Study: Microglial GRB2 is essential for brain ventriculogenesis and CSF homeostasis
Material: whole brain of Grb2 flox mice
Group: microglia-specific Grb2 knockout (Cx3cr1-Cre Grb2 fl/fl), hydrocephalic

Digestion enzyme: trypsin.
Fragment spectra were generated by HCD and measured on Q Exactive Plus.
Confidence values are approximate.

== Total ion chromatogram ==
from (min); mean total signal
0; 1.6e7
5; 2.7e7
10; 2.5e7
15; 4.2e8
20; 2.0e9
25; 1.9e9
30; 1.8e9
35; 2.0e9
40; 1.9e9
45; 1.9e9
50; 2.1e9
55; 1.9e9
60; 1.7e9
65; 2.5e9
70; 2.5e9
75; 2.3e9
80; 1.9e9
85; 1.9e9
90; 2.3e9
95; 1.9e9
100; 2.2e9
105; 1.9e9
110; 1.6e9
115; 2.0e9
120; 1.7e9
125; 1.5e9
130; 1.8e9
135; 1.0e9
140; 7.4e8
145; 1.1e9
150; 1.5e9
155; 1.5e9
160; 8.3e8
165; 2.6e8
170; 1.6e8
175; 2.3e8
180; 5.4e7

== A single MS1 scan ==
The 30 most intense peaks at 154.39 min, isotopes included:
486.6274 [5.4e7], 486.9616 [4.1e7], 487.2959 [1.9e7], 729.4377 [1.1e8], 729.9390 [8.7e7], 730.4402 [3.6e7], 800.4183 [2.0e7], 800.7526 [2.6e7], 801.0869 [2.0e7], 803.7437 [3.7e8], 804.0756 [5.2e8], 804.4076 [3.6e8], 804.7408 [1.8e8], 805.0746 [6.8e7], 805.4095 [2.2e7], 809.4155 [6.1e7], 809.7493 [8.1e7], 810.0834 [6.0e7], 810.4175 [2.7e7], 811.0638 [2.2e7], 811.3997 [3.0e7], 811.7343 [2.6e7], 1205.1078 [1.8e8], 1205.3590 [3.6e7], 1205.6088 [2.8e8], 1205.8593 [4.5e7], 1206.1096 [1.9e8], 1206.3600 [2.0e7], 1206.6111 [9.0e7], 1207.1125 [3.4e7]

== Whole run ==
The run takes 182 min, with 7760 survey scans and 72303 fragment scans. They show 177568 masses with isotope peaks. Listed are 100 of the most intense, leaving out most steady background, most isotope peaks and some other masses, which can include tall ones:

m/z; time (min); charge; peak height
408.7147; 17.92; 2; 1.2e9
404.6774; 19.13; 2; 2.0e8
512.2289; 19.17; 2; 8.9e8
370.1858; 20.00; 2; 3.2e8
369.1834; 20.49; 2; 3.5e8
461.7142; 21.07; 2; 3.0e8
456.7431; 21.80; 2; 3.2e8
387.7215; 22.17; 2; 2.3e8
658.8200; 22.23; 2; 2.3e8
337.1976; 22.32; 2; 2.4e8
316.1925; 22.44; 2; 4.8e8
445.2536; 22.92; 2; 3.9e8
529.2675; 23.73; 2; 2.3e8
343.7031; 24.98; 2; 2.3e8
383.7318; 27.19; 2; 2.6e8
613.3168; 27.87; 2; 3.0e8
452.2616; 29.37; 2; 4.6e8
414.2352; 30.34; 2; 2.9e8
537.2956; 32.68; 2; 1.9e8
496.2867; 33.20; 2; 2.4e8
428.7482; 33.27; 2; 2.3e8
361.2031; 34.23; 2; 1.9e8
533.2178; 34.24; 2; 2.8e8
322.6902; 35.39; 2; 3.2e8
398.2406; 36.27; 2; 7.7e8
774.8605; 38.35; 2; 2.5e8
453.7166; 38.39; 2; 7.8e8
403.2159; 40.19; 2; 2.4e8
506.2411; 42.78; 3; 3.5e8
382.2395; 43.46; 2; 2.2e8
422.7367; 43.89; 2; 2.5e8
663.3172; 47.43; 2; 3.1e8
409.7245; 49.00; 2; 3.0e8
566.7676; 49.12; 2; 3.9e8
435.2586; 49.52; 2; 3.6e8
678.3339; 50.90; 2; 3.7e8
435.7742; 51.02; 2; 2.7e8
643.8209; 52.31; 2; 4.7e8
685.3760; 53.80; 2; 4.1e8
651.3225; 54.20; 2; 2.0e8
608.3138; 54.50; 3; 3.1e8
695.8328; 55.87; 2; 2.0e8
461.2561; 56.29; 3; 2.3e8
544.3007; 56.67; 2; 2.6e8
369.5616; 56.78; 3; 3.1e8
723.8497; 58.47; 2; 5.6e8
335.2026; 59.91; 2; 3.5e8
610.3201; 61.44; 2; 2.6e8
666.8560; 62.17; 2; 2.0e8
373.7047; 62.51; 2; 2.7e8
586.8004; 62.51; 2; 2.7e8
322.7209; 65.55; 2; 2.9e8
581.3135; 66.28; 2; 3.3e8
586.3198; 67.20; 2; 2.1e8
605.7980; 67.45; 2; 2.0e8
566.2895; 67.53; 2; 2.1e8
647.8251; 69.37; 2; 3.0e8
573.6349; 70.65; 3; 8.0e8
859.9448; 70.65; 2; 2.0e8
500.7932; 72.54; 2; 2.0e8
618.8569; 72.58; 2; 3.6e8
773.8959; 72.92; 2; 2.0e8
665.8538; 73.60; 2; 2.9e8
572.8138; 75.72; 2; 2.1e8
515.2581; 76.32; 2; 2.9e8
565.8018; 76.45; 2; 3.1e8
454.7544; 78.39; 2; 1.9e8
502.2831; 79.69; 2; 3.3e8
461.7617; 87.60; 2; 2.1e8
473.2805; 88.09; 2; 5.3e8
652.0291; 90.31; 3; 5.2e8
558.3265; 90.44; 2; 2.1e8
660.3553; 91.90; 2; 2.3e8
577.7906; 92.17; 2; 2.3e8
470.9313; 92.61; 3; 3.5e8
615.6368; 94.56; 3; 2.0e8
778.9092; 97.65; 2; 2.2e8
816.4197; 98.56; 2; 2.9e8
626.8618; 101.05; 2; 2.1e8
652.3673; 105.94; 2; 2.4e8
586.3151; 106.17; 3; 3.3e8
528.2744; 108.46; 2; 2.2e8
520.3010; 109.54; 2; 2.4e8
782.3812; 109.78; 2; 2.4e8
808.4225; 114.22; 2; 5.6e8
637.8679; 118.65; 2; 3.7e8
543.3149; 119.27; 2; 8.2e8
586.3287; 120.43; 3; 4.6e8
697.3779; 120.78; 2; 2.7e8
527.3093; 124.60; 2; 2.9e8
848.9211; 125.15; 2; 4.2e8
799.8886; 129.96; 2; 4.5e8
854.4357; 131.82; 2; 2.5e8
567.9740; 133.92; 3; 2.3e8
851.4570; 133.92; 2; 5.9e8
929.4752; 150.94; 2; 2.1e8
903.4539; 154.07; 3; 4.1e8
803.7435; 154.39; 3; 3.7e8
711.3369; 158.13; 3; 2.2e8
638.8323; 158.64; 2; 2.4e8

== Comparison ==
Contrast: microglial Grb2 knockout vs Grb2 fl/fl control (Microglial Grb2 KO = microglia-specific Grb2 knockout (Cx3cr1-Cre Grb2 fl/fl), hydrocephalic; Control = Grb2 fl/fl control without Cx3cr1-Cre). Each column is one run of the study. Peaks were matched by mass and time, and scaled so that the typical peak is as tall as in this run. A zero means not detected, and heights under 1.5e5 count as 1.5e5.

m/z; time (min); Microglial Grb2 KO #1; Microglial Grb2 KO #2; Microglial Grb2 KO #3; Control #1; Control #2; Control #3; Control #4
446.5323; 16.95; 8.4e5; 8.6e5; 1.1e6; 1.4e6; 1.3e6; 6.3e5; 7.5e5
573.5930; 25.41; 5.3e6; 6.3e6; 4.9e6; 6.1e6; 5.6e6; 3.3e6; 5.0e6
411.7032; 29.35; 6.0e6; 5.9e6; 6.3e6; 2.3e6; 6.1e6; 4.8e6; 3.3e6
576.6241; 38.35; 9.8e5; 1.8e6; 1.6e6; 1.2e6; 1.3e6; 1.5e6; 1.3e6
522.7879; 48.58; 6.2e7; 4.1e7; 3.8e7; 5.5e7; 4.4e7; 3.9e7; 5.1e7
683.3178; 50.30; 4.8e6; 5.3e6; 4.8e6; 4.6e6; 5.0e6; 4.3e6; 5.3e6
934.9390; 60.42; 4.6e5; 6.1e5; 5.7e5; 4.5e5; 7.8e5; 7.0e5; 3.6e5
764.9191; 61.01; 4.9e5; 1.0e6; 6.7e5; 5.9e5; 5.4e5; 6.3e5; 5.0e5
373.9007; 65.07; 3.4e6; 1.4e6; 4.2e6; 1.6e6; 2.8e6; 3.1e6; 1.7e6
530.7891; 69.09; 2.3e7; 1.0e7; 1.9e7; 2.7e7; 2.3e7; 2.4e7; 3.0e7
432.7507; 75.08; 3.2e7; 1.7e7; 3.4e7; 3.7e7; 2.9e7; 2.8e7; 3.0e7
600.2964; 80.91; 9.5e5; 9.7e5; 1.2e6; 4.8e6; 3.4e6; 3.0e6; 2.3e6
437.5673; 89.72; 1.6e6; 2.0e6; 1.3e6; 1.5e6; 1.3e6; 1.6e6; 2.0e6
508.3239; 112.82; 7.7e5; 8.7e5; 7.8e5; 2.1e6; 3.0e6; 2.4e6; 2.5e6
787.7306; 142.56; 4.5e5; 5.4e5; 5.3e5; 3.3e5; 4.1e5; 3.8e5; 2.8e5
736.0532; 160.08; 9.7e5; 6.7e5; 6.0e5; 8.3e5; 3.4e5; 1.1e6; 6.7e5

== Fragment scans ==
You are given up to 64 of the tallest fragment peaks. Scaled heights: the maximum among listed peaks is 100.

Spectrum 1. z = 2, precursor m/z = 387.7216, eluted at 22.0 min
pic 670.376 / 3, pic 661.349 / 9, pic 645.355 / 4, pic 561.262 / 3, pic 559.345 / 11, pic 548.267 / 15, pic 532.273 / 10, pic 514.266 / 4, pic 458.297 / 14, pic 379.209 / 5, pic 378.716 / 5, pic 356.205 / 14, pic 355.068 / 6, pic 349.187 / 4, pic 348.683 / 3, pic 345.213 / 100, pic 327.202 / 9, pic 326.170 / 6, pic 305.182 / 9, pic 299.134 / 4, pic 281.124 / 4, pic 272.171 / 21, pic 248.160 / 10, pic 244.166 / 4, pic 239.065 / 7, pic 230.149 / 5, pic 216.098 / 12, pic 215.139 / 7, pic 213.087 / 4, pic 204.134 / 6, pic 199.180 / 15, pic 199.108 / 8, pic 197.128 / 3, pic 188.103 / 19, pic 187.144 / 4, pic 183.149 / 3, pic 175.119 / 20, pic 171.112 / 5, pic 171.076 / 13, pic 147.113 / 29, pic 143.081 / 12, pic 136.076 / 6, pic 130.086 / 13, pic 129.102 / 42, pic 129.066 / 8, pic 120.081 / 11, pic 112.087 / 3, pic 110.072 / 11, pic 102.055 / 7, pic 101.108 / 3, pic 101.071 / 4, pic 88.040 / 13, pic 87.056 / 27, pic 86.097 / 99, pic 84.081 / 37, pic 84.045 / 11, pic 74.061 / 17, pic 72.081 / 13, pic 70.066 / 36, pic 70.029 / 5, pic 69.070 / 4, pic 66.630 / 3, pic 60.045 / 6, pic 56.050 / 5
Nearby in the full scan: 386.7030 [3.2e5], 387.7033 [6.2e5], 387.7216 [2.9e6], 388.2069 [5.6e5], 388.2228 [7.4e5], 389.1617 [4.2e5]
Ranking:
- NTTIPTK (prob. 0.99)
Source protein: Heat shock cognate 71 kDa protein (Hspa8, P63017) (or a close relative)
Marked peaks: 70.07 -> imm(P); 74.06 -> imm(T); 84.08 -> imm(K-NH3); 86.10 -> imm(L/I); 87.06 -> a1; 101.11 -> imm(K); 129.10 -> y1-H2O; 130.09 -> y1-NH3; 147.11 -> y1; 171.11 -> int. PT-CO; 187.14 -> int. TI-CO; 188.10 -> a2; 197.13 -> int. TI-H2O; 199.11 -> int. PT; 215.14 -> int. TI; 216.10 -> b2; 230.15 -> y2-H2O; 248.16 -> y2; 299.13 -> b3-H2O; 327.20 -> y3-H2O; 345.21 -> y3; 378.72 -> prec-H2O++; 379.21 -> prec-NH3++; 458.30 -> y4; 559.35 -> y5

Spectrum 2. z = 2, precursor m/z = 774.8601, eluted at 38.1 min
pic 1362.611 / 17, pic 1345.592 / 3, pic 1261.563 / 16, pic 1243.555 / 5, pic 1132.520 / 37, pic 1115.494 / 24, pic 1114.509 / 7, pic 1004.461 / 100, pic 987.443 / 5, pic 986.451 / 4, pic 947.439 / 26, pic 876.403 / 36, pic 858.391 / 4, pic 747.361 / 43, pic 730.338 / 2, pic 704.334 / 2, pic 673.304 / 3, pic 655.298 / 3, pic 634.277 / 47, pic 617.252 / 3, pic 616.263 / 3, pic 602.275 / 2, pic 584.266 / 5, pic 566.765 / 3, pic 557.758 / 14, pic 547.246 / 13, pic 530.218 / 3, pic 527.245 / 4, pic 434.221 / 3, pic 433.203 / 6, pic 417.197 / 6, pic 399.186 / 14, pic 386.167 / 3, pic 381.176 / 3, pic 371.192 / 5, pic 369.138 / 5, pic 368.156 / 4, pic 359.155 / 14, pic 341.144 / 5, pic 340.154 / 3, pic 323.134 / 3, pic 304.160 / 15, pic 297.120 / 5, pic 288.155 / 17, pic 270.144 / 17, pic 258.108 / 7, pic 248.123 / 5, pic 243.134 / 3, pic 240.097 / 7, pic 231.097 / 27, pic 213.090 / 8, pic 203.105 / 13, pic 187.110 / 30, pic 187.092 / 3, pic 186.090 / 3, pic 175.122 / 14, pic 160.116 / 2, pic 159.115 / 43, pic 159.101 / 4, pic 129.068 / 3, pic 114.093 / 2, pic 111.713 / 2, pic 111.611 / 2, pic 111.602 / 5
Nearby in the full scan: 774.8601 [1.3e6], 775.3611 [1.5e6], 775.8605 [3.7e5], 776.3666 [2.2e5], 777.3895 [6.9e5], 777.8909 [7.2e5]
Ranking:
- SVTEQGAELSNEER (prob. 0.99)
Source protein: 14-3-3 protein zeta/delta (Ywhaz, P63101)
Marked peaks: 231.10 -> int. TE; 240.10 -> int. EQ-H2O; 243.13 -> int. EL; 258.11 -> int. EQ; 270.14 -> b3-H2O; 288.16 -> b3; 304.16 -> y2; 341.14 -> int. TEQ-H2O; 359.16 -> int. TEQ; 371.19 -> int. GAEL; 386.17 -> int. EQGA; 399.19 -> b4-H2O; 417.20 -> b4; 433.20 -> y3; 527.25 -> b5-H2O; 530.22 -> y4-NH3; 547.25 -> y4; 557.76 -> y10-H2O++; 566.77 -> y10++; 584.27 -> b6-H2O; 602.28 -> b6; 616.26 -> y5-H2O; 617.25 -> y5-NH3; 634.28 -> y5; 655.30 -> b7-H2O; 730.34 -> y6-NH3; 747.36 -> y6; 858.39 -> y7-H2O; 876.40 -> y7; 947.44 -> y8; 986.45 -> y9-H2O; 987.44 -> y9-NH3; 1004.46 -> y9; 1114.51 -> y10-H2O; 1115.49 -> y10-NH3; 1132.52 -> y10; 1243.56 -> y11-H2O; 1261.56 -> y11; 1345.59 -> y12-NH3; 1362.61 -> y12

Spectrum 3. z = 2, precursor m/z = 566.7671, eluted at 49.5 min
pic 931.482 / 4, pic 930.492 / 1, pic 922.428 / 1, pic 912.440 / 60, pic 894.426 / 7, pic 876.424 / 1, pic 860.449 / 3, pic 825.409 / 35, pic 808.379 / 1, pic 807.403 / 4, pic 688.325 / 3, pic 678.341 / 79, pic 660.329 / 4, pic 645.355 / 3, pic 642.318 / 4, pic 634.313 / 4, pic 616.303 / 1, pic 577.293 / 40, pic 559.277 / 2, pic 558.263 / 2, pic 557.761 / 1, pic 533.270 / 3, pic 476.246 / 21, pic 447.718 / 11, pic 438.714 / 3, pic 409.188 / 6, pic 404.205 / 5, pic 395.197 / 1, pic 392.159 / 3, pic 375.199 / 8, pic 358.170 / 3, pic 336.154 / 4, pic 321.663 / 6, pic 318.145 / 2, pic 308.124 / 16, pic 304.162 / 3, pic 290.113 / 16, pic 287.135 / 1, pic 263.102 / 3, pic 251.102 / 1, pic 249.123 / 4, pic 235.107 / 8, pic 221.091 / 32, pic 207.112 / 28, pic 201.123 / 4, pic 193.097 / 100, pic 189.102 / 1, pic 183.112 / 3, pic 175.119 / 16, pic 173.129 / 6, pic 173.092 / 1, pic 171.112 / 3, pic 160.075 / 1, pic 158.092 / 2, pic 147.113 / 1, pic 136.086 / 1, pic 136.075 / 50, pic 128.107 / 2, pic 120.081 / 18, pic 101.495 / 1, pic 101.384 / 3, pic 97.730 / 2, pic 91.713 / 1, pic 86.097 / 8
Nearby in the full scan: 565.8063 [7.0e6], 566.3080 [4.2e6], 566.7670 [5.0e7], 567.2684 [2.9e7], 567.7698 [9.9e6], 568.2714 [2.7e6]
Ranking:
- GYSFTTTAER (prob. 0.99)
Source protein: Actin, cytoplasmic 2 (Actg1, P63260) (or a close relative)
Marked peaks: 120.08 -> imm(F); 136.08 -> imm(Y); 158.09 -> y1-NH3; 173.09 -> int. TA; 175.12 -> y1; 193.10 -> a2; 207.11 -> int. SF-CO; 221.09 -> b2; 235.11 -> int. SF; 249.12 -> int. FT; 251.10 -> int. YS; 287.14 -> y2-NH3; 290.11 -> b3-H2O; 304.16 -> y2; 308.12 -> b3; 318.15 -> int. SFT-H2O; 336.15 -> int. SFT; 358.17 -> y3-NH3; 375.20 -> y3; 404.21 -> y7-H2O++; 447.72 -> y8-H2O++; 476.25 -> y4; 557.76 -> prec-H2O++; 559.28 -> y5-H2O; 577.29 -> y5; 660.33 -> y6-H2O; 678.34 -> y6; 807.40 -> y7-H2O; 808.38 -> y7-NH3; 825.41 -> y7; 894.43 -> y8-H2O; 912.44 -> y8

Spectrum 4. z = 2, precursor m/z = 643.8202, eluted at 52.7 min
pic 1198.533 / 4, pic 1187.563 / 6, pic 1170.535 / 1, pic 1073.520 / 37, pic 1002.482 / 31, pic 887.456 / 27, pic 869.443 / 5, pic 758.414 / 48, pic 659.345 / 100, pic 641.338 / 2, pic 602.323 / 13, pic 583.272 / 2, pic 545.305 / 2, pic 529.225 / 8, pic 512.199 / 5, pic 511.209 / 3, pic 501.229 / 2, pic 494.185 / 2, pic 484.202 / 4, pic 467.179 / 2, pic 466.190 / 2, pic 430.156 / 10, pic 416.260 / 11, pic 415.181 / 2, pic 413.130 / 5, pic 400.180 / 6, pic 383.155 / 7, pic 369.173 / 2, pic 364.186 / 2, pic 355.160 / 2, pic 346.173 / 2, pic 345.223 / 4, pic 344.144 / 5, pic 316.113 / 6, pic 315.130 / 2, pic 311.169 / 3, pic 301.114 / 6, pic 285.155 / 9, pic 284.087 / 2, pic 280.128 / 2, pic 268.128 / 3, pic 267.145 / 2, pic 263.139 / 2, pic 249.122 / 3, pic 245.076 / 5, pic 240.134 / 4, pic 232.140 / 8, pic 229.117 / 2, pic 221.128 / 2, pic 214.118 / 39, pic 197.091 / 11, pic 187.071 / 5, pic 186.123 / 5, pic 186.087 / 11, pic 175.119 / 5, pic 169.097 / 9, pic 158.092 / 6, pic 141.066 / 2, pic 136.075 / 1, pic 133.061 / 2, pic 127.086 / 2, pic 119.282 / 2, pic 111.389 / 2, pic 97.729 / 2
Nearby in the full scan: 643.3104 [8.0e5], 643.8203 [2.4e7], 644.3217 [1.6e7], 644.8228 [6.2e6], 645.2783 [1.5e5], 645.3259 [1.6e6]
Ranking:
- VNADEVGGEALGR (prob. 0.99)
Source protein: Beta-globin (Hbb-bs, A8DUK4)
Marked peaks: 158.09 -> y1-NH3; 175.12 -> y1; 186.09 -> int. NA; 186.12 -> a2; 187.07 -> int. AD; 197.09 -> b2-NH3; 214.12 -> b2; 229.12 -> int. EV; 232.14 -> y2; 245.08 -> int. DE; 267.15 -> b3-H2O; 268.13 -> b3-NH3; 285.16 -> b3; 301.11 -> int. NAD; 315.13 -> int. GGEA; 316.11 -> int. ADE; 344.14 -> int. DEV; 345.22 -> y3; 383.16 -> b4-NH3; 400.18 -> b4; 415.18 -> int. ADEV; 416.26 -> y4; 430.16 -> int. NADE; 501.23 -> a5; 511.21 -> b5-H2O; 512.20 -> b5-NH3; 529.23 -> b5; 545.31 -> y5; 602.32 -> y6; 641.34 -> y7-H2O; 659.35 -> y7; 758.41 -> y8; 869.44 -> y9-H2O; 887.46 -> y9; 1002.48 -> y10; 1073.52 -> y11; 1170.54 -> y12-NH3; 1187.56 -> y12

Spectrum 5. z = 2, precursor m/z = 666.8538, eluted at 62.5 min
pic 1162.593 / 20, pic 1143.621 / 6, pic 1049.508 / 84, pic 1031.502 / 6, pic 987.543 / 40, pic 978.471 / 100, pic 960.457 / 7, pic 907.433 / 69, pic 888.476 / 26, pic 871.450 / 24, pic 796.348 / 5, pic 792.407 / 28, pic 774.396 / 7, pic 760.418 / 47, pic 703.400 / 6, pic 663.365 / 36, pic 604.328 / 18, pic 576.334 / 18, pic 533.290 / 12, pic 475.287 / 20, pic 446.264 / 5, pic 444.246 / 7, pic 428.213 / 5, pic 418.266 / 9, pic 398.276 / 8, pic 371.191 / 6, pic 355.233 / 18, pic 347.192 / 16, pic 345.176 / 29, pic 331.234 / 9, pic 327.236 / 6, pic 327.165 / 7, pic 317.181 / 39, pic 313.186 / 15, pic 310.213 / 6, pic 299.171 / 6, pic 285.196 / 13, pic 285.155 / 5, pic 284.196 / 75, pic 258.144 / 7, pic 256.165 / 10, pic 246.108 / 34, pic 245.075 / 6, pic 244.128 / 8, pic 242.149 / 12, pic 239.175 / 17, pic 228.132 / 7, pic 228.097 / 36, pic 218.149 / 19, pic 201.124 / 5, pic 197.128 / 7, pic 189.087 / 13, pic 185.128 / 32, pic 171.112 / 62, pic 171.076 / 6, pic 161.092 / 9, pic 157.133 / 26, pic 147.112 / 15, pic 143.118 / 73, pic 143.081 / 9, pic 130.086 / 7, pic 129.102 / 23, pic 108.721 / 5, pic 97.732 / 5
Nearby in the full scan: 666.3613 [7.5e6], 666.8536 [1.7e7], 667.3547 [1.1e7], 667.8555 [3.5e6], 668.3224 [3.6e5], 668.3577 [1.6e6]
Ranking:
- GILAADESTGSIAK (prob. 0.99)
Source protein: Fructose-bisphosphate aldolase A (Aldoa, P05064)
Marked peaks: 129.10 -> y1-H2O; 130.09 -> y1-NH3; 143.08 -> int. AA; 143.12 -> a2; 147.11 -> y1; 157.13 -> int. LA-CO; 161.09 -> int. ST-CO; 171.08 -> int. ST-H2O; 171.11 -> b2; 185.13 -> int. LA; 189.09 -> int. ST; 201.12 -> y2-NH3; 218.15 -> y2; 228.10 -> int. STG-H2O; 245.08 -> int. DE; 246.11 -> int. STG; 256.17 -> int. LAA; 258.14 -> int. GSI; 284.20 -> b3; 327.24 -> a4; 331.23 -> y3; 355.23 -> b4; 371.19 -> int. LAAD; 418.27 -> y4; 475.29 -> y5; 576.33 -> y6; 663.37 -> y7; 774.40 -> y8-H2O; 792.41 -> y8; 907.43 -> y9; 960.46 -> y10-H2O; 978.47 -> y10; 1031.50 -> y11-H2O; 1049.51 -> y11; 1162.59 -> y12

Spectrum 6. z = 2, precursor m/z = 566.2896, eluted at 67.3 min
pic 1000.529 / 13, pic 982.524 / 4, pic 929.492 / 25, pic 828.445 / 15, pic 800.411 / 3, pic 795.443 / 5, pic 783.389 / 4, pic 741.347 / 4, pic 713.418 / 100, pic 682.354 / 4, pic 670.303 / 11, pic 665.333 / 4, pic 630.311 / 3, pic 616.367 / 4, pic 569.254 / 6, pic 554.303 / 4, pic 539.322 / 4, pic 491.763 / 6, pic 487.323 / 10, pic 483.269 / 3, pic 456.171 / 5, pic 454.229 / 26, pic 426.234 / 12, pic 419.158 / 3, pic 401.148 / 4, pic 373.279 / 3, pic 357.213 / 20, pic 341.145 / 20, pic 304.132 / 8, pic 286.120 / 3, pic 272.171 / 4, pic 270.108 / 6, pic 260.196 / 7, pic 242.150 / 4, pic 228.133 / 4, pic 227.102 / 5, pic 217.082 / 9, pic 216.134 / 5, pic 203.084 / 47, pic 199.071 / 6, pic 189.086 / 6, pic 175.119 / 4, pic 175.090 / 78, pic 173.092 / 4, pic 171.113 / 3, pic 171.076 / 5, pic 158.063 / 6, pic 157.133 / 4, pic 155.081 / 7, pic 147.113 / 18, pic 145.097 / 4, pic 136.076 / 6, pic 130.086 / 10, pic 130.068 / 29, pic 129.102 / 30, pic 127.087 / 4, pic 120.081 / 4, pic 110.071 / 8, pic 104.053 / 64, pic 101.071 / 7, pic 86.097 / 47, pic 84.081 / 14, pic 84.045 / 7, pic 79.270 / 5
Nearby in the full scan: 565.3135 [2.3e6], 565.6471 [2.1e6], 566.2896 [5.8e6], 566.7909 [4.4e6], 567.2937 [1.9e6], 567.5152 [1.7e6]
Ranking:
- MATDPENIIK (prob. 0.99)
Source protein: Synaptophysin (Syp, Q62277)
Marked peaks: 84.05 -> imm(E-H2O); 84.08 -> imm(K-NH3); 86.10 -> imm(L/I); 104.05 -> imm(M); 129.10 -> y1-H2O; 130.09 -> y1-NH3; 145.10 -> int. AT-CO; 147.11 -> y1; 155.08 -> int. AT-H2O; 173.09 -> int. AT; 175.09 -> a2; 189.09 -> int. TD-CO; 199.07 -> int. TD-H2O; 203.08 -> b2; 217.08 -> int. TD; 227.10 -> int. PE; 228.13 -> int. NI; 260.20 -> y2; 286.12 -> b3-H2O; 304.13 -> b3; 341.15 -> int. PEN; 357.21 -> y6++; 373.28 -> y3; 401.15 -> b4-H2O; 419.16 -> b4; 454.23 -> int. PENI; 456.17 -> int. DPEN; 487.32 -> y4; 491.76 -> y9-H2O++; 616.37 -> y5; 713.42 -> y6; 828.45 -> y7; 929.49 -> y8; 982.52 -> y9-H2O; 1000.53 -> y9

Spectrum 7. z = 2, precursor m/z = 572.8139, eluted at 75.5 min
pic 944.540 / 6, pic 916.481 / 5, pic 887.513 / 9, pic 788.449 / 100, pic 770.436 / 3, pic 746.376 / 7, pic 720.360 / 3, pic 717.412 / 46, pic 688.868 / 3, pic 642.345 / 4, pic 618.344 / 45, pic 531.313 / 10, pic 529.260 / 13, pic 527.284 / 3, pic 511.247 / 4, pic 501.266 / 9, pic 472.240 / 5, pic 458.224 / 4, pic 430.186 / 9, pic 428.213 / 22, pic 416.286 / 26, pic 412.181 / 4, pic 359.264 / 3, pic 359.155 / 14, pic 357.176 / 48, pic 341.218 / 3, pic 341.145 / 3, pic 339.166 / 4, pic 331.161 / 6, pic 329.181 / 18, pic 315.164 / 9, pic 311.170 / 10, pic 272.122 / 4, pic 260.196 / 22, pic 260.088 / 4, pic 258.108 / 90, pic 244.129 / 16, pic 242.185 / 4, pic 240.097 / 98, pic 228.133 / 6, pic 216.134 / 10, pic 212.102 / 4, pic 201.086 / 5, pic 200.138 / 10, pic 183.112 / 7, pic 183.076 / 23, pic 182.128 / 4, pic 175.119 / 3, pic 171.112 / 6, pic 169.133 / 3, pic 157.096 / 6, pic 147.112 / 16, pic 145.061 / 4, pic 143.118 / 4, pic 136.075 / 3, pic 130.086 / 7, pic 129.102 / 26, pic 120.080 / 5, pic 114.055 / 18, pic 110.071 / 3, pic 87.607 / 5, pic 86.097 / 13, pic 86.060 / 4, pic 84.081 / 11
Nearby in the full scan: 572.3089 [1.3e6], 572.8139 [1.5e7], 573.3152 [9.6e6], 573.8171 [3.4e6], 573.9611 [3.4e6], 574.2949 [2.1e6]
Ranking:
- (ac)-ASGVAVSDGVIK (prob. 0.99)
Source protein: Cofilin-1 (Cfl1, P18760)
Marked peaks: 84.08 -> imm(K-NH3); 86.06 -> a1; 86.10 -> imm(L/I); 114.06 -> b1; 129.10 -> y1-H2O; 130.09 -> y1-NH3; 143.12 -> int. VA-CO; 145.06 -> int. SG; 147.11 -> y1; 157.10 -> int. GV; 171.11 -> int. VA; 183.08 -> b2-H2O; 201.09 -> b2; 228.13 -> int. GVA; 240.10 -> b3-H2O; 242.19 -> y2-H2O; 244.13 -> int. SGV; 258.11 -> b3; 260.09 -> int. SDG; 260.20 -> y2; 272.12 -> int. DGV; 315.16 -> int. SGVA; 329.18 -> a4; 339.17 -> b4-H2O; 357.18 -> b4; 359.16 -> int. VSDG; 359.26 -> y3; 416.29 -> y4; 428.21 -> b5; 527.28 -> b6; 531.31 -> y5; 618.34 -> y6; 717.41 -> y7; 770.44 -> y8-H2O; 788.45 -> y8; 887.51 -> y9; 944.54 -> y10

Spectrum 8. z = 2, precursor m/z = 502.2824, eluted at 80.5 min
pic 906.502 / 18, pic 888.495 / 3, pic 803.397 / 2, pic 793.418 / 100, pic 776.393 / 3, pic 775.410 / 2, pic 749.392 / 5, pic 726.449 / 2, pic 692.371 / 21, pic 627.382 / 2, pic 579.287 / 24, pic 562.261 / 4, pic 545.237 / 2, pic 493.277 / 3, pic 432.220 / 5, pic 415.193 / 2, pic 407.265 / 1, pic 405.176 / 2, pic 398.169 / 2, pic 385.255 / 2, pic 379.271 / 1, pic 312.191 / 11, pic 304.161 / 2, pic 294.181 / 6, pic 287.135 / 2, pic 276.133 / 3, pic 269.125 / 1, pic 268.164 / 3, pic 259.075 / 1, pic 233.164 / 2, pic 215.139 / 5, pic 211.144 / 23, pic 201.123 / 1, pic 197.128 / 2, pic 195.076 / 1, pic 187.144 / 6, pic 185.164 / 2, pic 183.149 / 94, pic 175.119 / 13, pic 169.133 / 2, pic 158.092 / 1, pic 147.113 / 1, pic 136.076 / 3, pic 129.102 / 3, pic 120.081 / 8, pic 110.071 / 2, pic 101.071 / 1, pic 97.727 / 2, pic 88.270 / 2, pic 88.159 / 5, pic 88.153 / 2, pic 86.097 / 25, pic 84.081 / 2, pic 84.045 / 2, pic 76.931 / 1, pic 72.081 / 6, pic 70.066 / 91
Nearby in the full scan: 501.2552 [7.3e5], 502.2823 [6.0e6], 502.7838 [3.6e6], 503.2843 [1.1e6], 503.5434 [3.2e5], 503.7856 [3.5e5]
Ranking:
- PITIFQER (prob. 0.99)
Source protein: Glyceraldehyde-3-phosphate dehydrogenase (Gapdh, P16858)
Marked peaks: 70.07 -> imm(P); 84.05 -> imm(E-H2O); 86.10 -> imm(L/I); 101.07 -> imm(Q); 120.08 -> imm(F); 158.09 -> y1-NH3; 175.12 -> y1; 183.15 -> a2; 187.14 -> int. IT-CO; 197.13 -> int. IT-H2O; 211.14 -> b2; 215.14 -> int. IT; 276.13 -> int. FQ; 287.14 -> y2-NH3; 294.18 -> b3-H2O; 304.16 -> y2; 312.19 -> b3; 405.18 -> int. FQE; 407.27 -> b4-H2O; 415.19 -> y3-NH3; 432.22 -> y3; 493.28 -> prec-H2O++; 562.26 -> y4-NH3; 579.29 -> y4; 692.37 -> y5; 775.41 -> y6-H2O; 776.39 -> y6-NH3; 793.42 -> y6; 888.50 -> y7-H2O; 906.50 -> y7

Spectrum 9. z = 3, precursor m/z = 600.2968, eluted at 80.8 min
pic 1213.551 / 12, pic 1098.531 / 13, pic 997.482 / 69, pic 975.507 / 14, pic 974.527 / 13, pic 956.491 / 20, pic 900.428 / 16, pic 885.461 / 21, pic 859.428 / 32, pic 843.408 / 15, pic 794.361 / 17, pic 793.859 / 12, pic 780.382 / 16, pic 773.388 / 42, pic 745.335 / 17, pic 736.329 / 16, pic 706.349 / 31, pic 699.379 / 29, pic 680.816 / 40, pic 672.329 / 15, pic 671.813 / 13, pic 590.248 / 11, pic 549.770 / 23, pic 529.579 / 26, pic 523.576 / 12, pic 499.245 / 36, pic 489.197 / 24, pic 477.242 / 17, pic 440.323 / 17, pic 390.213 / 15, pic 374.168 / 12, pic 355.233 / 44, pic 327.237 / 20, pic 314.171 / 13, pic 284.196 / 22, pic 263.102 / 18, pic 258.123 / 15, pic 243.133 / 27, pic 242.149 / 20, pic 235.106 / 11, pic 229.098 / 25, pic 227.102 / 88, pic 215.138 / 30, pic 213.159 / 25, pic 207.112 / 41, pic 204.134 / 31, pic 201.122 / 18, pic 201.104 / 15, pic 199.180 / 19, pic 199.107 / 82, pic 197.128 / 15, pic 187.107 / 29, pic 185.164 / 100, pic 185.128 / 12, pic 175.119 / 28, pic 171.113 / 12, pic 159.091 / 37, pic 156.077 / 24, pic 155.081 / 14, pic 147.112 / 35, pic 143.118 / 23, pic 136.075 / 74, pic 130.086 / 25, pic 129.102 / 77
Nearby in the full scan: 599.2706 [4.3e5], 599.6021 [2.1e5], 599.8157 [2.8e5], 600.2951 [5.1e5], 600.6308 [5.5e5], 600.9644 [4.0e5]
Ranking:
- VIPEFDTPGHTQSWGK (prob. 0.99)
Source protein: Beta-hexosaminidase subunit beta (Hexb, P20060)
Marked peaks: 129.10 -> y1-H2O; 130.09 -> y1-NH3; 147.11 -> y1; 159.09 -> imm(W); 185.16 -> a2; 187.11 -> y2-NH3; 204.13 -> y2; 213.16 -> b2; 374.17 -> int. PEF; 390.21 -> y3; 477.24 -> y4; 489.20 -> int. PEFD; 499.25 -> y9++; 529.58 -> y14+++; 549.77 -> y10++; 590.25 -> int. PEFDT; 671.81 -> y12-H2O++; 680.82 -> y12++; 706.35 -> y6; 736.33 -> y13-H2O++; 745.34 -> y13++; 793.86 -> y14++; 794.36 -> y14++ isotope; 843.41 -> y7; 900.43 -> y8; 997.48 -> y9; 1098.53 -> y10; 1213.55 -> y11

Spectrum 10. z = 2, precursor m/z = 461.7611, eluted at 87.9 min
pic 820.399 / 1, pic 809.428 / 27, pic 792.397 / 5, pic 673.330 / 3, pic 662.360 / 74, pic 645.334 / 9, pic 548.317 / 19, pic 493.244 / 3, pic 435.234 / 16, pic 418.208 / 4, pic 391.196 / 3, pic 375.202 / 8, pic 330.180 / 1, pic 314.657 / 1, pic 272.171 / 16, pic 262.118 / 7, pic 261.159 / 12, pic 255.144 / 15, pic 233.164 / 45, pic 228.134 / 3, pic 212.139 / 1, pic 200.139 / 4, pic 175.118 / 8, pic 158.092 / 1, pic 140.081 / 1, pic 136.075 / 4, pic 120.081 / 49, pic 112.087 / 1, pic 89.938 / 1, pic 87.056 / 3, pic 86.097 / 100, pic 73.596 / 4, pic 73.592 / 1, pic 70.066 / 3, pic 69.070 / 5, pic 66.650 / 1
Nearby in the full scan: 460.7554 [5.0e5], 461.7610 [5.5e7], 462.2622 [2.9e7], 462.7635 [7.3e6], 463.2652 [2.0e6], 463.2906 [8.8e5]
Ranking:
- IFNLYPR (prob. 0.99)
Source protein: Dihydropyrimidinase-related protein 1 (Crmp1, P97427) (or a close relative)
Marked peaks: 70.07 -> imm(P); 86.10 -> imm(L/I); 87.06 -> imm(N); 112.09 -> imm(R-NH3); 120.08 -> imm(F); 136.08 -> imm(Y); 158.09 -> y1-NH3; 175.12 -> y1; 200.14 -> int. NL-CO; 228.13 -> int. NL; 233.16 -> a2; 255.14 -> y2-NH3; 261.16 -> b2; 262.12 -> int. FN; 272.17 -> y2; 375.20 -> b3; 391.20 -> int. NLY; 418.21 -> y3-NH3; 435.23 -> y3; 548.32 -> y4; 645.33 -> y5-NH3; 662.36 -> y5; 792.40 -> y6-NH3; 809.43 -> y6

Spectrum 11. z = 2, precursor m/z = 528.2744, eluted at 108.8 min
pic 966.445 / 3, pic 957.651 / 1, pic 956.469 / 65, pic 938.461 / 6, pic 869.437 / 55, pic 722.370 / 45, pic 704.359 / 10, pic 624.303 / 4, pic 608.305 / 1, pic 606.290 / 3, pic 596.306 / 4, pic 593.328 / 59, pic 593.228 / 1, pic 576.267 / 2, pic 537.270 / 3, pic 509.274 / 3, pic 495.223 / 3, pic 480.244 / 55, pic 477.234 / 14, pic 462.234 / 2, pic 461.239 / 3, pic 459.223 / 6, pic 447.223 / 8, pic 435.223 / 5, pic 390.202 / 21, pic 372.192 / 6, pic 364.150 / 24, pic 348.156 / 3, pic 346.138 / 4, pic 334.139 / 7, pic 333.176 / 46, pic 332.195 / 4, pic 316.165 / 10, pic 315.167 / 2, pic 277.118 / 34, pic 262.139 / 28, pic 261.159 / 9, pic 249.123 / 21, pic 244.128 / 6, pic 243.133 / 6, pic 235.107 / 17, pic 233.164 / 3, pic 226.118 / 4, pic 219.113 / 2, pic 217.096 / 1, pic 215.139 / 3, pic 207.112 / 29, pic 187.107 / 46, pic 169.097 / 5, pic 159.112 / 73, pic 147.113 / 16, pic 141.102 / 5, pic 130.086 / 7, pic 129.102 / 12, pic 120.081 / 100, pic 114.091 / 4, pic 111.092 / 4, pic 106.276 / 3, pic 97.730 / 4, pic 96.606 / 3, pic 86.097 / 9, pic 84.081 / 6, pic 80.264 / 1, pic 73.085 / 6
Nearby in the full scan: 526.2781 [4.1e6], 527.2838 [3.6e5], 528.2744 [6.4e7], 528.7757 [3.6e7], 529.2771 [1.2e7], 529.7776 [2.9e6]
Ranking:
- VSFELFADK (prob. 0.99)
Source protein: Peptidyl-prolyl cis-trans isomerase A (Ppia, P17742)
Marked peaks: 84.08 -> imm(K-NH3); 86.10 -> imm(L/I); 120.08 -> imm(F); 129.10 -> y1-H2O; 130.09 -> y1-NH3; 147.11 -> y1; 159.11 -> a2; 169.10 -> b2-H2O; 187.11 -> b2; 207.11 -> int. SF-CO; 215.14 -> int. EL-CO; 217.10 -> int. SF-H2O; 219.11 -> int. FA; 233.16 -> int. LF-CO; 235.11 -> int. SF; 243.13 -> int. EL; 244.13 -> y2-H2O; 249.12 -> int. FE-CO; 261.16 -> int. LF; 262.14 -> y2; 277.12 -> int. FE; 315.17 -> y3-H2O; 316.17 -> b3-H2O; 332.20 -> int. LFA; 333.18 -> y3; 334.14 -> int. FAD; 346.14 -> int. SFE-H2O; 364.15 -> int. SFE; 372.19 -> int. FEL-H2O; 390.20 -> int. FEL; 435.22 -> y7++; 447.22 -> int. LFAD; 461.24 -> int. ELFA; 462.23 -> y4-H2O; 477.23 -> int. SFEL; 480.24 -> y4; 537.27 -> int. FELF; 593.33 -> y5; 704.36 -> y6-H2O; 722.37 -> y6; 869.44 -> y7; 938.46 -> y8-H2O; 956.47 -> y8

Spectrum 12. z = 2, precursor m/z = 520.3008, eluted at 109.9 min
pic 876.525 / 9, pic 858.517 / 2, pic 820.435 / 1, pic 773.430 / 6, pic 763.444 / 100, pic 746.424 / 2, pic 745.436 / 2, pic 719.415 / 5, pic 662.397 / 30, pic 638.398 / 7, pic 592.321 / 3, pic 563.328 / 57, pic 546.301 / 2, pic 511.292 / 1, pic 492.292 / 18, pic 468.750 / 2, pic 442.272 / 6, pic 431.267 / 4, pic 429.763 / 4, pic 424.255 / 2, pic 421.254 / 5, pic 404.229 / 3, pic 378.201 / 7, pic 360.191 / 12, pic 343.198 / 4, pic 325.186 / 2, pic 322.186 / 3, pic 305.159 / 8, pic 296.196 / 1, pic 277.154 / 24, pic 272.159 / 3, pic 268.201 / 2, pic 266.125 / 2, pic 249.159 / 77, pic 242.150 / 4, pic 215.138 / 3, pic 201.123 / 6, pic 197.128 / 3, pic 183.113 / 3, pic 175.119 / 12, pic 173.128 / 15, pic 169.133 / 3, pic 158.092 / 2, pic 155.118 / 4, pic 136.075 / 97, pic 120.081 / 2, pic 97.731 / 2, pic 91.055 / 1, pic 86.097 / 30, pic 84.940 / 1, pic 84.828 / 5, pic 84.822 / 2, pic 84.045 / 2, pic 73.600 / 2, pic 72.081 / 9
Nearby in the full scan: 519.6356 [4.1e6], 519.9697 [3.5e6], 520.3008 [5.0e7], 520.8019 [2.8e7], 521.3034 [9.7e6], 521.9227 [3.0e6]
Ranking:
- YLTVAAVFR (prob. 0.99)
Source protein: Tubulin beta-4B chain (Tubb4b, P68372) (or a close relative)
Marked peaks: 72.08 -> imm(V); 86.10 -> imm(L/I); 120.08 -> imm(F); 136.08 -> imm(Y); 158.09 -> y1-NH3; 173.13 -> int. TV-CO; 175.12 -> y1; 183.11 -> int. TV-H2O; 197.13 -> int. LT-H2O; 201.12 -> int. TV; 215.14 -> int. LT; 242.15 -> int. VAA; 249.16 -> a2; 272.16 -> int. TVA; 277.15 -> b2; 305.16 -> y2-NH3; 322.19 -> y2; 343.20 -> int. TVAA; 360.19 -> b3-H2O; 378.20 -> b3; 404.23 -> y3-NH3; 421.25 -> y3; 429.76 -> y8-H2O++; 492.29 -> y4; 511.29 -> prec-H2O++; 546.30 -> y5-NH3; 563.33 -> y5; 662.40 -> y6; 745.44 -> y7-H2O; 746.42 -> y7-NH3; 763.44 -> y7; 858.52 -> y8-H2O; 876.53 -> y8

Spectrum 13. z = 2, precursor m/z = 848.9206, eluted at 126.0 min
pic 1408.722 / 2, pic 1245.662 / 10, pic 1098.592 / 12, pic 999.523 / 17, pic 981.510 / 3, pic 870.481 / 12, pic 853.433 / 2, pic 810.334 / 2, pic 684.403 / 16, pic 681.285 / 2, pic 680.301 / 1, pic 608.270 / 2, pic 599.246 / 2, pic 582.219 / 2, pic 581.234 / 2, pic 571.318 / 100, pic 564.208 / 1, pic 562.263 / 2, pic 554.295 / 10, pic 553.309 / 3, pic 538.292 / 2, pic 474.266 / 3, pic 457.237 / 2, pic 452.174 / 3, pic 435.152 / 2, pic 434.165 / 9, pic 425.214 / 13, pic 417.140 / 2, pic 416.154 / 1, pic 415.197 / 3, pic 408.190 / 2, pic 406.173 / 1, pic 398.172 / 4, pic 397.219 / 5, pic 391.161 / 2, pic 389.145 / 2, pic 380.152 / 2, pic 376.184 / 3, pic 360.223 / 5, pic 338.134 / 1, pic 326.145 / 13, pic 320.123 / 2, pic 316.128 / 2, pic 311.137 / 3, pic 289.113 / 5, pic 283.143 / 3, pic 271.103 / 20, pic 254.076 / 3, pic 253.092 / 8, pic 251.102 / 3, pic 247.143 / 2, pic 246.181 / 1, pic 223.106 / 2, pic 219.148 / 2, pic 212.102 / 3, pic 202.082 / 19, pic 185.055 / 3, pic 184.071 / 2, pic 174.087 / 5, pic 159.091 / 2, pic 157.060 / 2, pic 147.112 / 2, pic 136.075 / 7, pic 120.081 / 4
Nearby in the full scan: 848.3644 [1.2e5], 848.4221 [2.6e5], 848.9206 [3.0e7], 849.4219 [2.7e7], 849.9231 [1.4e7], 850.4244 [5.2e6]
Ranking:
- NSSYFVEWIPNNVK (prob. 0.99)
Source protein: Tubulin beta-2A chain (Tubb2a, Q7TMM9) (or a close relative)
Marked peaks: 120.08 -> imm(F); 136.08 -> imm(Y); 147.11 -> y1; 159.09 -> imm(W); 174.09 -> a2; 184.07 -> b2-H2O; 185.06 -> b2-NH3; 202.08 -> b2; 212.10 -> int. PN; 219.15 -> int. FV-CO; 223.11 -> int. SY-CO; 246.18 -> y2; 247.14 -> int. FV; 251.10 -> int. SY; 271.10 -> b3-H2O; 283.14 -> int. YF-CO; 289.11 -> b3; 311.14 -> int. YF; 316.13 -> int. EW; 320.12 -> int. SSY-H2O; 326.15 -> int. PNN; 338.13 -> int. SSY; 360.22 -> y3; 376.18 -> int. FVE; 398.17 -> int. SYF; 415.20 -> int. VEW; 425.21 -> int. PNNV; 434.17 -> b4-H2O; 435.15 -> b4-NH3; 452.17 -> b4; 457.24 -> y4-NH3; 474.27 -> y4; 554.30 -> y5-NH3; 562.26 -> int. FVEW; 571.32 -> y5; 581.23 -> b5-H2O; 582.22 -> b5-NH3; 599.25 -> b5; 680.30 -> b6-H2O; 681.29 -> b6-NH3; 684.40 -> y6; 810.33 -> b7-NH3; 870.48 -> y7; 981.51 -> y8-H2O; 999.52 -> y8; 1098.59 -> y9; 1245.66 -> y10; 1408.72 -> y11

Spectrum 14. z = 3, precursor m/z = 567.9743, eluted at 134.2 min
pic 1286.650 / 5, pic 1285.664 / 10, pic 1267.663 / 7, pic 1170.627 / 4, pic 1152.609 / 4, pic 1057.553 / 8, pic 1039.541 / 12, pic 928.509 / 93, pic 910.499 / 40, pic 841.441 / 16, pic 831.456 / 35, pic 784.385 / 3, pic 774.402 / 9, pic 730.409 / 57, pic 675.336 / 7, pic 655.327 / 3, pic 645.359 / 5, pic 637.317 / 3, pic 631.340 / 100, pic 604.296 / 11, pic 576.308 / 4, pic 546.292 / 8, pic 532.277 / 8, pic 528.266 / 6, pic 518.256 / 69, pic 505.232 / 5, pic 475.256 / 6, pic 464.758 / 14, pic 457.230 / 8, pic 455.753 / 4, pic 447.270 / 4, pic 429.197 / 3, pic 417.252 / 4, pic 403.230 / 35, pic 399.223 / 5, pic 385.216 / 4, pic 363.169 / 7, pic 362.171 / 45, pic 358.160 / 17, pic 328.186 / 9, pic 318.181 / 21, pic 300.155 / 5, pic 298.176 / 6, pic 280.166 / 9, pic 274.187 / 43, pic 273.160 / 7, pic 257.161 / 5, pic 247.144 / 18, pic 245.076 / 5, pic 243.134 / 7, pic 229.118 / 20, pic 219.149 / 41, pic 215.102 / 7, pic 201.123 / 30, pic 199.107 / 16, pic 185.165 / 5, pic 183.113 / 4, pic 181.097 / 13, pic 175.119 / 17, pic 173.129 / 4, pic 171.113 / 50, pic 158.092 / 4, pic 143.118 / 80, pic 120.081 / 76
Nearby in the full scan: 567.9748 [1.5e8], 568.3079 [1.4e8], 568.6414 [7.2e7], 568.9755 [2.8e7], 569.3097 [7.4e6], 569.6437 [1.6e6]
Ranking:
- AVFVDLEPTVIDEVR (prob. 0.99)
Source protein: Tubulin alpha-1A chain (Tuba1a, P68369) (or a close relative)
Marked peaks: 120.08 -> imm(F); 143.12 -> a2; 158.09 -> y1-NH3; 171.11 -> b2; 173.13 -> int. TV-CO; 175.12 -> y1; 181.10 -> int. PT-H2O; 183.11 -> int. TV-H2O; 199.11 -> int. PT; 201.12 -> int. TV; 215.10 -> int. VD; 219.15 -> int. VF-CO; 229.12 -> int. DL; 243.13 -> int. LE; 245.08 -> int. DE; 247.14 -> int. VF; 257.16 -> y2-NH3; 274.19 -> y2; 280.17 -> int. PTV-H2O; 298.18 -> int. PTV; 318.18 -> b3; 328.19 -> int. VDL; 358.16 -> int. DLE; 362.17 -> int. FVD; 385.22 -> y3-H2O; 403.23 -> y3; 417.25 -> b4; 455.75 -> y8-H2O++; 457.23 -> int. VDLE; 464.76 -> y8++; 475.26 -> int. FVDL; 518.26 -> y4; 532.28 -> b5; 631.34 -> y5; 645.36 -> b6; 655.33 -> int. PTVIDE; 730.41 -> y6; 774.40 -> b7; 831.46 -> y7; 910.50 -> y8-H2O; 928.51 -> y8; 1039.54 -> y9-H2O; 1057.55 -> y9; 1170.63 -> y10; 1267.66 -> y11-H2O; 1285.66 -> y11

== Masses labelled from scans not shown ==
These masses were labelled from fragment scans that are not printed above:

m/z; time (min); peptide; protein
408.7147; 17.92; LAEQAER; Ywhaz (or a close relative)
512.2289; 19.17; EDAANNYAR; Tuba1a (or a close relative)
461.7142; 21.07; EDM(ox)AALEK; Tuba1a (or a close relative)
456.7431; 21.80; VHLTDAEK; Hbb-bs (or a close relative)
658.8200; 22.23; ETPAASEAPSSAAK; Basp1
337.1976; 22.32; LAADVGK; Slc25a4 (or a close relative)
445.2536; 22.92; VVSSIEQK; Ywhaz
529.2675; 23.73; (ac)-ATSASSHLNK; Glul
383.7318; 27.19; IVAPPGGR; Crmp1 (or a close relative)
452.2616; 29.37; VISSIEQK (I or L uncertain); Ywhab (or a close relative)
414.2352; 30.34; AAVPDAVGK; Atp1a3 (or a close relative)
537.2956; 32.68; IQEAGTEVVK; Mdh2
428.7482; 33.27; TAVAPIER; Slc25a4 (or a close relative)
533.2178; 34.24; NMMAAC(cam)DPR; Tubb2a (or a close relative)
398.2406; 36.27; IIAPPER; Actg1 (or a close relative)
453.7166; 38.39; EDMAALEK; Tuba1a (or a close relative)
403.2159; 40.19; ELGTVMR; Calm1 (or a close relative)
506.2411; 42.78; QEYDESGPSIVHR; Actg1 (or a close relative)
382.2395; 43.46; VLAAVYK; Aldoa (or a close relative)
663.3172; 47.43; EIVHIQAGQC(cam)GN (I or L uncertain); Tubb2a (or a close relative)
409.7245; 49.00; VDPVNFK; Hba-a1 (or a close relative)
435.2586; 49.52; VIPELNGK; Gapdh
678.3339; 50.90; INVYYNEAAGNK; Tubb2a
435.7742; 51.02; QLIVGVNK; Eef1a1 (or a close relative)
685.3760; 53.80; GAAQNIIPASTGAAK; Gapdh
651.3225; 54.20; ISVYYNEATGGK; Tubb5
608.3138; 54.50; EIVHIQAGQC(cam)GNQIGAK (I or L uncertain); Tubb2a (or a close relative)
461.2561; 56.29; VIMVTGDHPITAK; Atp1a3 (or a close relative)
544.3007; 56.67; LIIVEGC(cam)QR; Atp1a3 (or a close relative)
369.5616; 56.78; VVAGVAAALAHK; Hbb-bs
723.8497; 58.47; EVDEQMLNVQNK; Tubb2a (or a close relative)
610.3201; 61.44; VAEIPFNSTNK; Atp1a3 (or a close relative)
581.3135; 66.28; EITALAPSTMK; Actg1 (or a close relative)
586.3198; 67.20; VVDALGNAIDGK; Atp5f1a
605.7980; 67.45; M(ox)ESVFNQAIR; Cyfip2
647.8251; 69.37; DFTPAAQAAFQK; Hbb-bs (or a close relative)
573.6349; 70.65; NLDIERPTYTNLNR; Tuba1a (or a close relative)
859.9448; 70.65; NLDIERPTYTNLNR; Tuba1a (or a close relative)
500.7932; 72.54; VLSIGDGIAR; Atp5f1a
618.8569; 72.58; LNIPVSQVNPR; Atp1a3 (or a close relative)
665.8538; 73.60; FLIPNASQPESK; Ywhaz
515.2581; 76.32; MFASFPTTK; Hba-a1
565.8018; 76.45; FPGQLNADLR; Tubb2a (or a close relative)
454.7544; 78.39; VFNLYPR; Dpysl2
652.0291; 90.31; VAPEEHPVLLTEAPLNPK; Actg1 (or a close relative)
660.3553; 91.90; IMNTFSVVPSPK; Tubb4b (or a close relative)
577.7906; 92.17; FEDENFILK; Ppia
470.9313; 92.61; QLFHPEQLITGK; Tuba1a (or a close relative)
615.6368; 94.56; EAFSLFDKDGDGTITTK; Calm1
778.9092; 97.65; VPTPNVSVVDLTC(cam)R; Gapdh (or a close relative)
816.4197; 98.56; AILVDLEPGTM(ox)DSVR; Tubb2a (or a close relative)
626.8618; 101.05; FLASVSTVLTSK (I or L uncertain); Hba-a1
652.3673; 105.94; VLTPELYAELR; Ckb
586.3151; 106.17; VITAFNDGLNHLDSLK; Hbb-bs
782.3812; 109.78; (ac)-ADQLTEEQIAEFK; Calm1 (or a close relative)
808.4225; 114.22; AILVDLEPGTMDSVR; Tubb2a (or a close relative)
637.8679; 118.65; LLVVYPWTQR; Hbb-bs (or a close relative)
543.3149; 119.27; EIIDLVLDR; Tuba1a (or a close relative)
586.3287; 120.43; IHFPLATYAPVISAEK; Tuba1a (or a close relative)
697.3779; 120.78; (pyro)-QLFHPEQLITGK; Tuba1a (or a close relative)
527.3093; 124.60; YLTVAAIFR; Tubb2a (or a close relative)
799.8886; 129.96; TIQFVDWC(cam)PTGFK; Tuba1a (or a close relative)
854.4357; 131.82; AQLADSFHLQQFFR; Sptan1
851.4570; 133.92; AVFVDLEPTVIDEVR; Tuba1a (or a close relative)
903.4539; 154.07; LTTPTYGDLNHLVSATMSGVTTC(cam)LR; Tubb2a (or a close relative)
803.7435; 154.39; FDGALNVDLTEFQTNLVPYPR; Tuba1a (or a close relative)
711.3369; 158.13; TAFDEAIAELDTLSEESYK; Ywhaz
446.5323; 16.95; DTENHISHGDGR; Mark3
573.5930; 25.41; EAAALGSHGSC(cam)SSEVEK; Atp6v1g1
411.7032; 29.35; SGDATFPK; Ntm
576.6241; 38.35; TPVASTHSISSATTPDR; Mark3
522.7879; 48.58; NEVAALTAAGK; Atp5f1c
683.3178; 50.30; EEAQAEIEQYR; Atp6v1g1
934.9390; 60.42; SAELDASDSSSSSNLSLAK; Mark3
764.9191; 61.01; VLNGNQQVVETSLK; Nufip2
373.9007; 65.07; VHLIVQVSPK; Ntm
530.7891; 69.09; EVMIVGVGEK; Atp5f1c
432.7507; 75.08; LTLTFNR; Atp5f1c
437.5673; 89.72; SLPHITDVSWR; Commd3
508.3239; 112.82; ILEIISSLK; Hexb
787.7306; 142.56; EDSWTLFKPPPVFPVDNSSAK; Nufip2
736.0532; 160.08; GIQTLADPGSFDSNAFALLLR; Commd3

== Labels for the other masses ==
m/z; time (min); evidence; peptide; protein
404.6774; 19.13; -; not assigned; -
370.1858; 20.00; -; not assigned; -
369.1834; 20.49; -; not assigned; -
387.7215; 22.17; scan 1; NTTIPTK; Hspa8 (or a close relative)
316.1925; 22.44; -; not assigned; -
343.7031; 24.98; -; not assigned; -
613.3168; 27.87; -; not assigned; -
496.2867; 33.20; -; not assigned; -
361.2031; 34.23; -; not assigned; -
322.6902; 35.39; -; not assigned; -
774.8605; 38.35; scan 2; SVTEQGAELSNEER; Ywhaz
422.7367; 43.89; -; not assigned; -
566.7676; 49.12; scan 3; GYSFTTTAER; Actg1 (or a close relative)
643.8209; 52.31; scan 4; VNADEVGGEALGR; Hbb-bs
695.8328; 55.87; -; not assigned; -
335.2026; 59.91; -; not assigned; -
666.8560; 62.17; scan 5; GILAADESTGSIAK; Aldoa
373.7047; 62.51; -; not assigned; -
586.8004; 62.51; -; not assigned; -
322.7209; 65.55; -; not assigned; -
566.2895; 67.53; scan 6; MATDPENIIK; Syp
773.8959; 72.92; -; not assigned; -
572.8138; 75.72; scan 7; (ac)-ASGVAVSDGVIK; Cfl1
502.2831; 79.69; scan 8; PITIFQER; Gapdh
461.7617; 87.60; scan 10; IFNLYPR; Crmp1 (or a close relative)
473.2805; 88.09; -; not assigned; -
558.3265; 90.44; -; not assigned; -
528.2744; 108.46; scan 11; VSFELFADK; Ppia
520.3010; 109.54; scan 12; YLTVAAVFR; Tubb4b (or a close relative)
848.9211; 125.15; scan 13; NSSYFVEWIPNNVK; Tubb2a (or a close relative)
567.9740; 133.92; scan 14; AVFVDLEPTVIDEVR; Tuba1a (or a close relative)
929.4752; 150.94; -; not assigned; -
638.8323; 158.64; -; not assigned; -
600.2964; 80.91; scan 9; VIPEFDTPGHTQSWGK; Hexb

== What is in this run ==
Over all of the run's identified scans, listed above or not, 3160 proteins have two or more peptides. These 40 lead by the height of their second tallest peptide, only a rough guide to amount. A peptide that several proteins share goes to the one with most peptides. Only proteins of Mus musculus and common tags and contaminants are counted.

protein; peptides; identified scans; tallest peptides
Tubulin alpha-1A chain (Tuba1a, P68369) (or a close relative); 70; 741; 1.1e9 8.9e8 8.2e8
Tubulin beta-2A chain (Tubb2a, Q7TMM9); 85; 803; 5.6e8 5.6e8 5.4e8
Actin, cytoplasmic 2 (Actg1, P63260); 41; 294; 7.7e8 5.3e8 5.2e8
14-3-3 protein zeta/delta (Ywhaz, P63101); 26; 124; 1.2e9 5.0e8 3.9e8
Glyceraldehyde-3-phosphate dehydrogenase (Gapdh, P16858); 40; 274; 4.6e8 4.5e8 4.2e8
Beta-globin (Hbb-bs, A8DUK4); 23; 187; 4.7e8 3.7e8 3.3e8
Sodium/potassium-transporting ATPase subunit alpha-3 (Atp1a3, Q6PIC6); 65; 297; 3.6e8 2.9e8 2.6e8
Alpha globin 1 (Hba-a1, Q91VB8); 17; 115; 3.0e8 2.9e8 2.1e8
Elongation factor 1-alpha 1 (Eef1a1, P10126); 27; 101; 3.2e8 2.7e8 1.9e8
Dihydropyrimidinase-related protein 1 (Crmp1, P97427); 46; 170; 2.6e8 2.4e8 2.1e8
Calmodulin-1 (Calm1, P0DP26); 15; 59; 2.4e8 2.4e8 2.0e8
Tubulin beta-4B chain (Tubb4b, P68372); 12; 109; 2.4e8 2.3e8 1.3e8
ADP/ATP translocase 1 (Slc25a4, P48962); 33; 93; 2.4e8 2.3e8 1.7e8
Peptidyl-prolyl cis-trans isomerase A (Ppia, P17742); 15; 80; 2.3e8 2.2e8 1.7e8
Heat shock cognate 71 kDa protein (Hspa8, P63017); 50; 168; 2.3e8 2.1e8 1.7e8
ATP synthase F(1) complex subunit alpha, mitochondrial (Atp5f1a, Q03265); 46; 160; 2.1e8 2.0e8 1.5e8
Fructose-bisphosphate aldolase A (Aldoa, P05064); 43; 123; 2.2e8 2.0e8 1.7e8
Dihydropyrimidinase-related protein 2 (Dpysl2, O08553); 26; 123; 2.7e8 1.9e8 1.8e8
Dihydropyrimidinase-related protein 3 (Dpysl3, Q62188); 36; 168; 1.9e8 1.7e8 1.3e8
Cofilin-1 (Cfl1, P18760); 17; 61; 2.1e8 1.7e8 1.2e8
Creatine kinase B-type (Ckb, Q04447); 27; 198; 2.4e8 1.6e8 1.2e8
14-3-3 protein gamma (Ywhag, P61982); 13; 43; 1.6e8 1.6e8 1.3e8
Malate dehydrogenase, cytoplasmic (Mdh1, P14152); 21; 59; 1.8e8 1.5e8 9.6e7
Sodium/potassium-transporting ATPase subunit beta-1 (Atp1b1, P14094); 19; 36; 1.7e8 1.5e8 1.2e8
Isoform 4 of Myelin basic protein (Mbp, P04370-4); 15; 36; 1.8e8 1.5e8 1.4e8
Heat shock protein HSP 90-beta (Hsp90ab1, P11499); 50; 145; 1.6e8 1.4e8 1.1e8
Tubulin beta-3 chain (Tubb3, Q9ERD7); 20; 120; 1.8e8 1.4e8 1.4e8
Malate dehydrogenase, mitochondrial (Mdh2, P08249); 24; 61; 1.9e8 1.4e8 1.3e8
ATP synthase F(1) complex catalytic subunit beta, mitochondrial (Atp5f1b, P56480); 33; 192; 1.5e8 1.3e8 1.3e8
14-3-3 protein epsilon (Ywhae, P62259); 21; 103; 1.8e8 1.3e8 1.1e8
Brain acid soluble protein 1 (Basp1, Q91XV3); 20; 68; 2.3e8 1.3e8 8.5e7
Triosephosphate isomerase (Tpi1, P17751); 14; 39; 1.3e8 1.2e8 8.8e7
Fatty acid-binding protein, brain (Fabp7, P51880); 8; 26; 1.5e8 1.2e8 6.0e7
Myelin proteolipid protein (Plp1, P60202); 6; 23; 1.4e8 1.2e8 1.1e8
Pyruvate kinase PKM (Pkm, P52480); 42; 103; 1.4e8 1.1e8 9.5e7
Neuromodulin (Gap43, P06837); 27; 81; 1.2e8 1.1e8 9.3e7
Guanine nucleotide-binding protein G(o) subunit alpha (Gnao1, P18872); 27; 73; 1.9e8 1.1e8 9.8e7
ADP-ribosylation factor 1 (Arf1, P84078) (or a close relative); 13; 50; 1.2e8 1.1e8 7.6e7
Guanine nucleotide-binding protein G(I)/G(S)/G(T) subunit beta-2 (Gnb2, P62880); 11; 28; 2.6e8 1.1e8 9.0e7
Alpha-synuclein (Snca, O55042); 10; 27; 1.9e8 1.1e8 5.7e7

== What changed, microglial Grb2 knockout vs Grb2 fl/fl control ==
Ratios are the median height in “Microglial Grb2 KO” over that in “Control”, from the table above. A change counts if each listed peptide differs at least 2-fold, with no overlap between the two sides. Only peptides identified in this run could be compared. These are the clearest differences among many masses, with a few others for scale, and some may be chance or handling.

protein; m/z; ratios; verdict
Neurotrimin (Ntm, Q99PJ0); 411.7032, 373.9007; 1.48, 1.51; no clear difference
FMR1-interacting protein NUFIP2 (Nufip2, Q5F2E7); 764.9191, 787.7306; 1.2, 1.49; no clear difference
V-type proton ATPase subunit G 1 (Atp6v1g1, Q9CR51); 573.5930, 683.3178; 1, 1; no clear difference
MAP/microtubule affinity-regulating kinase 3 (Mark3, Q03141); 576.6241, 446.5323, 934.9390; 1.2, 0.84, 0.99; no clear difference
COMM domain-containing protein 3 (Commd3, Q63829); 437.5673, 736.0532; 1, 0.89; no clear difference
ATP synthase F(1) complex subunit gamma, mitochondrial (Atp5f1c, Q91VR2); 522.7879, 432.7507, 530.7891; 0.86, 1.1, 0.75; no clear difference
Beta-hexosaminidase subunit beta (Hexb, P20060); 600.2964, 508.3239; 0.3, 0.32; down in Microglial Grb2 KO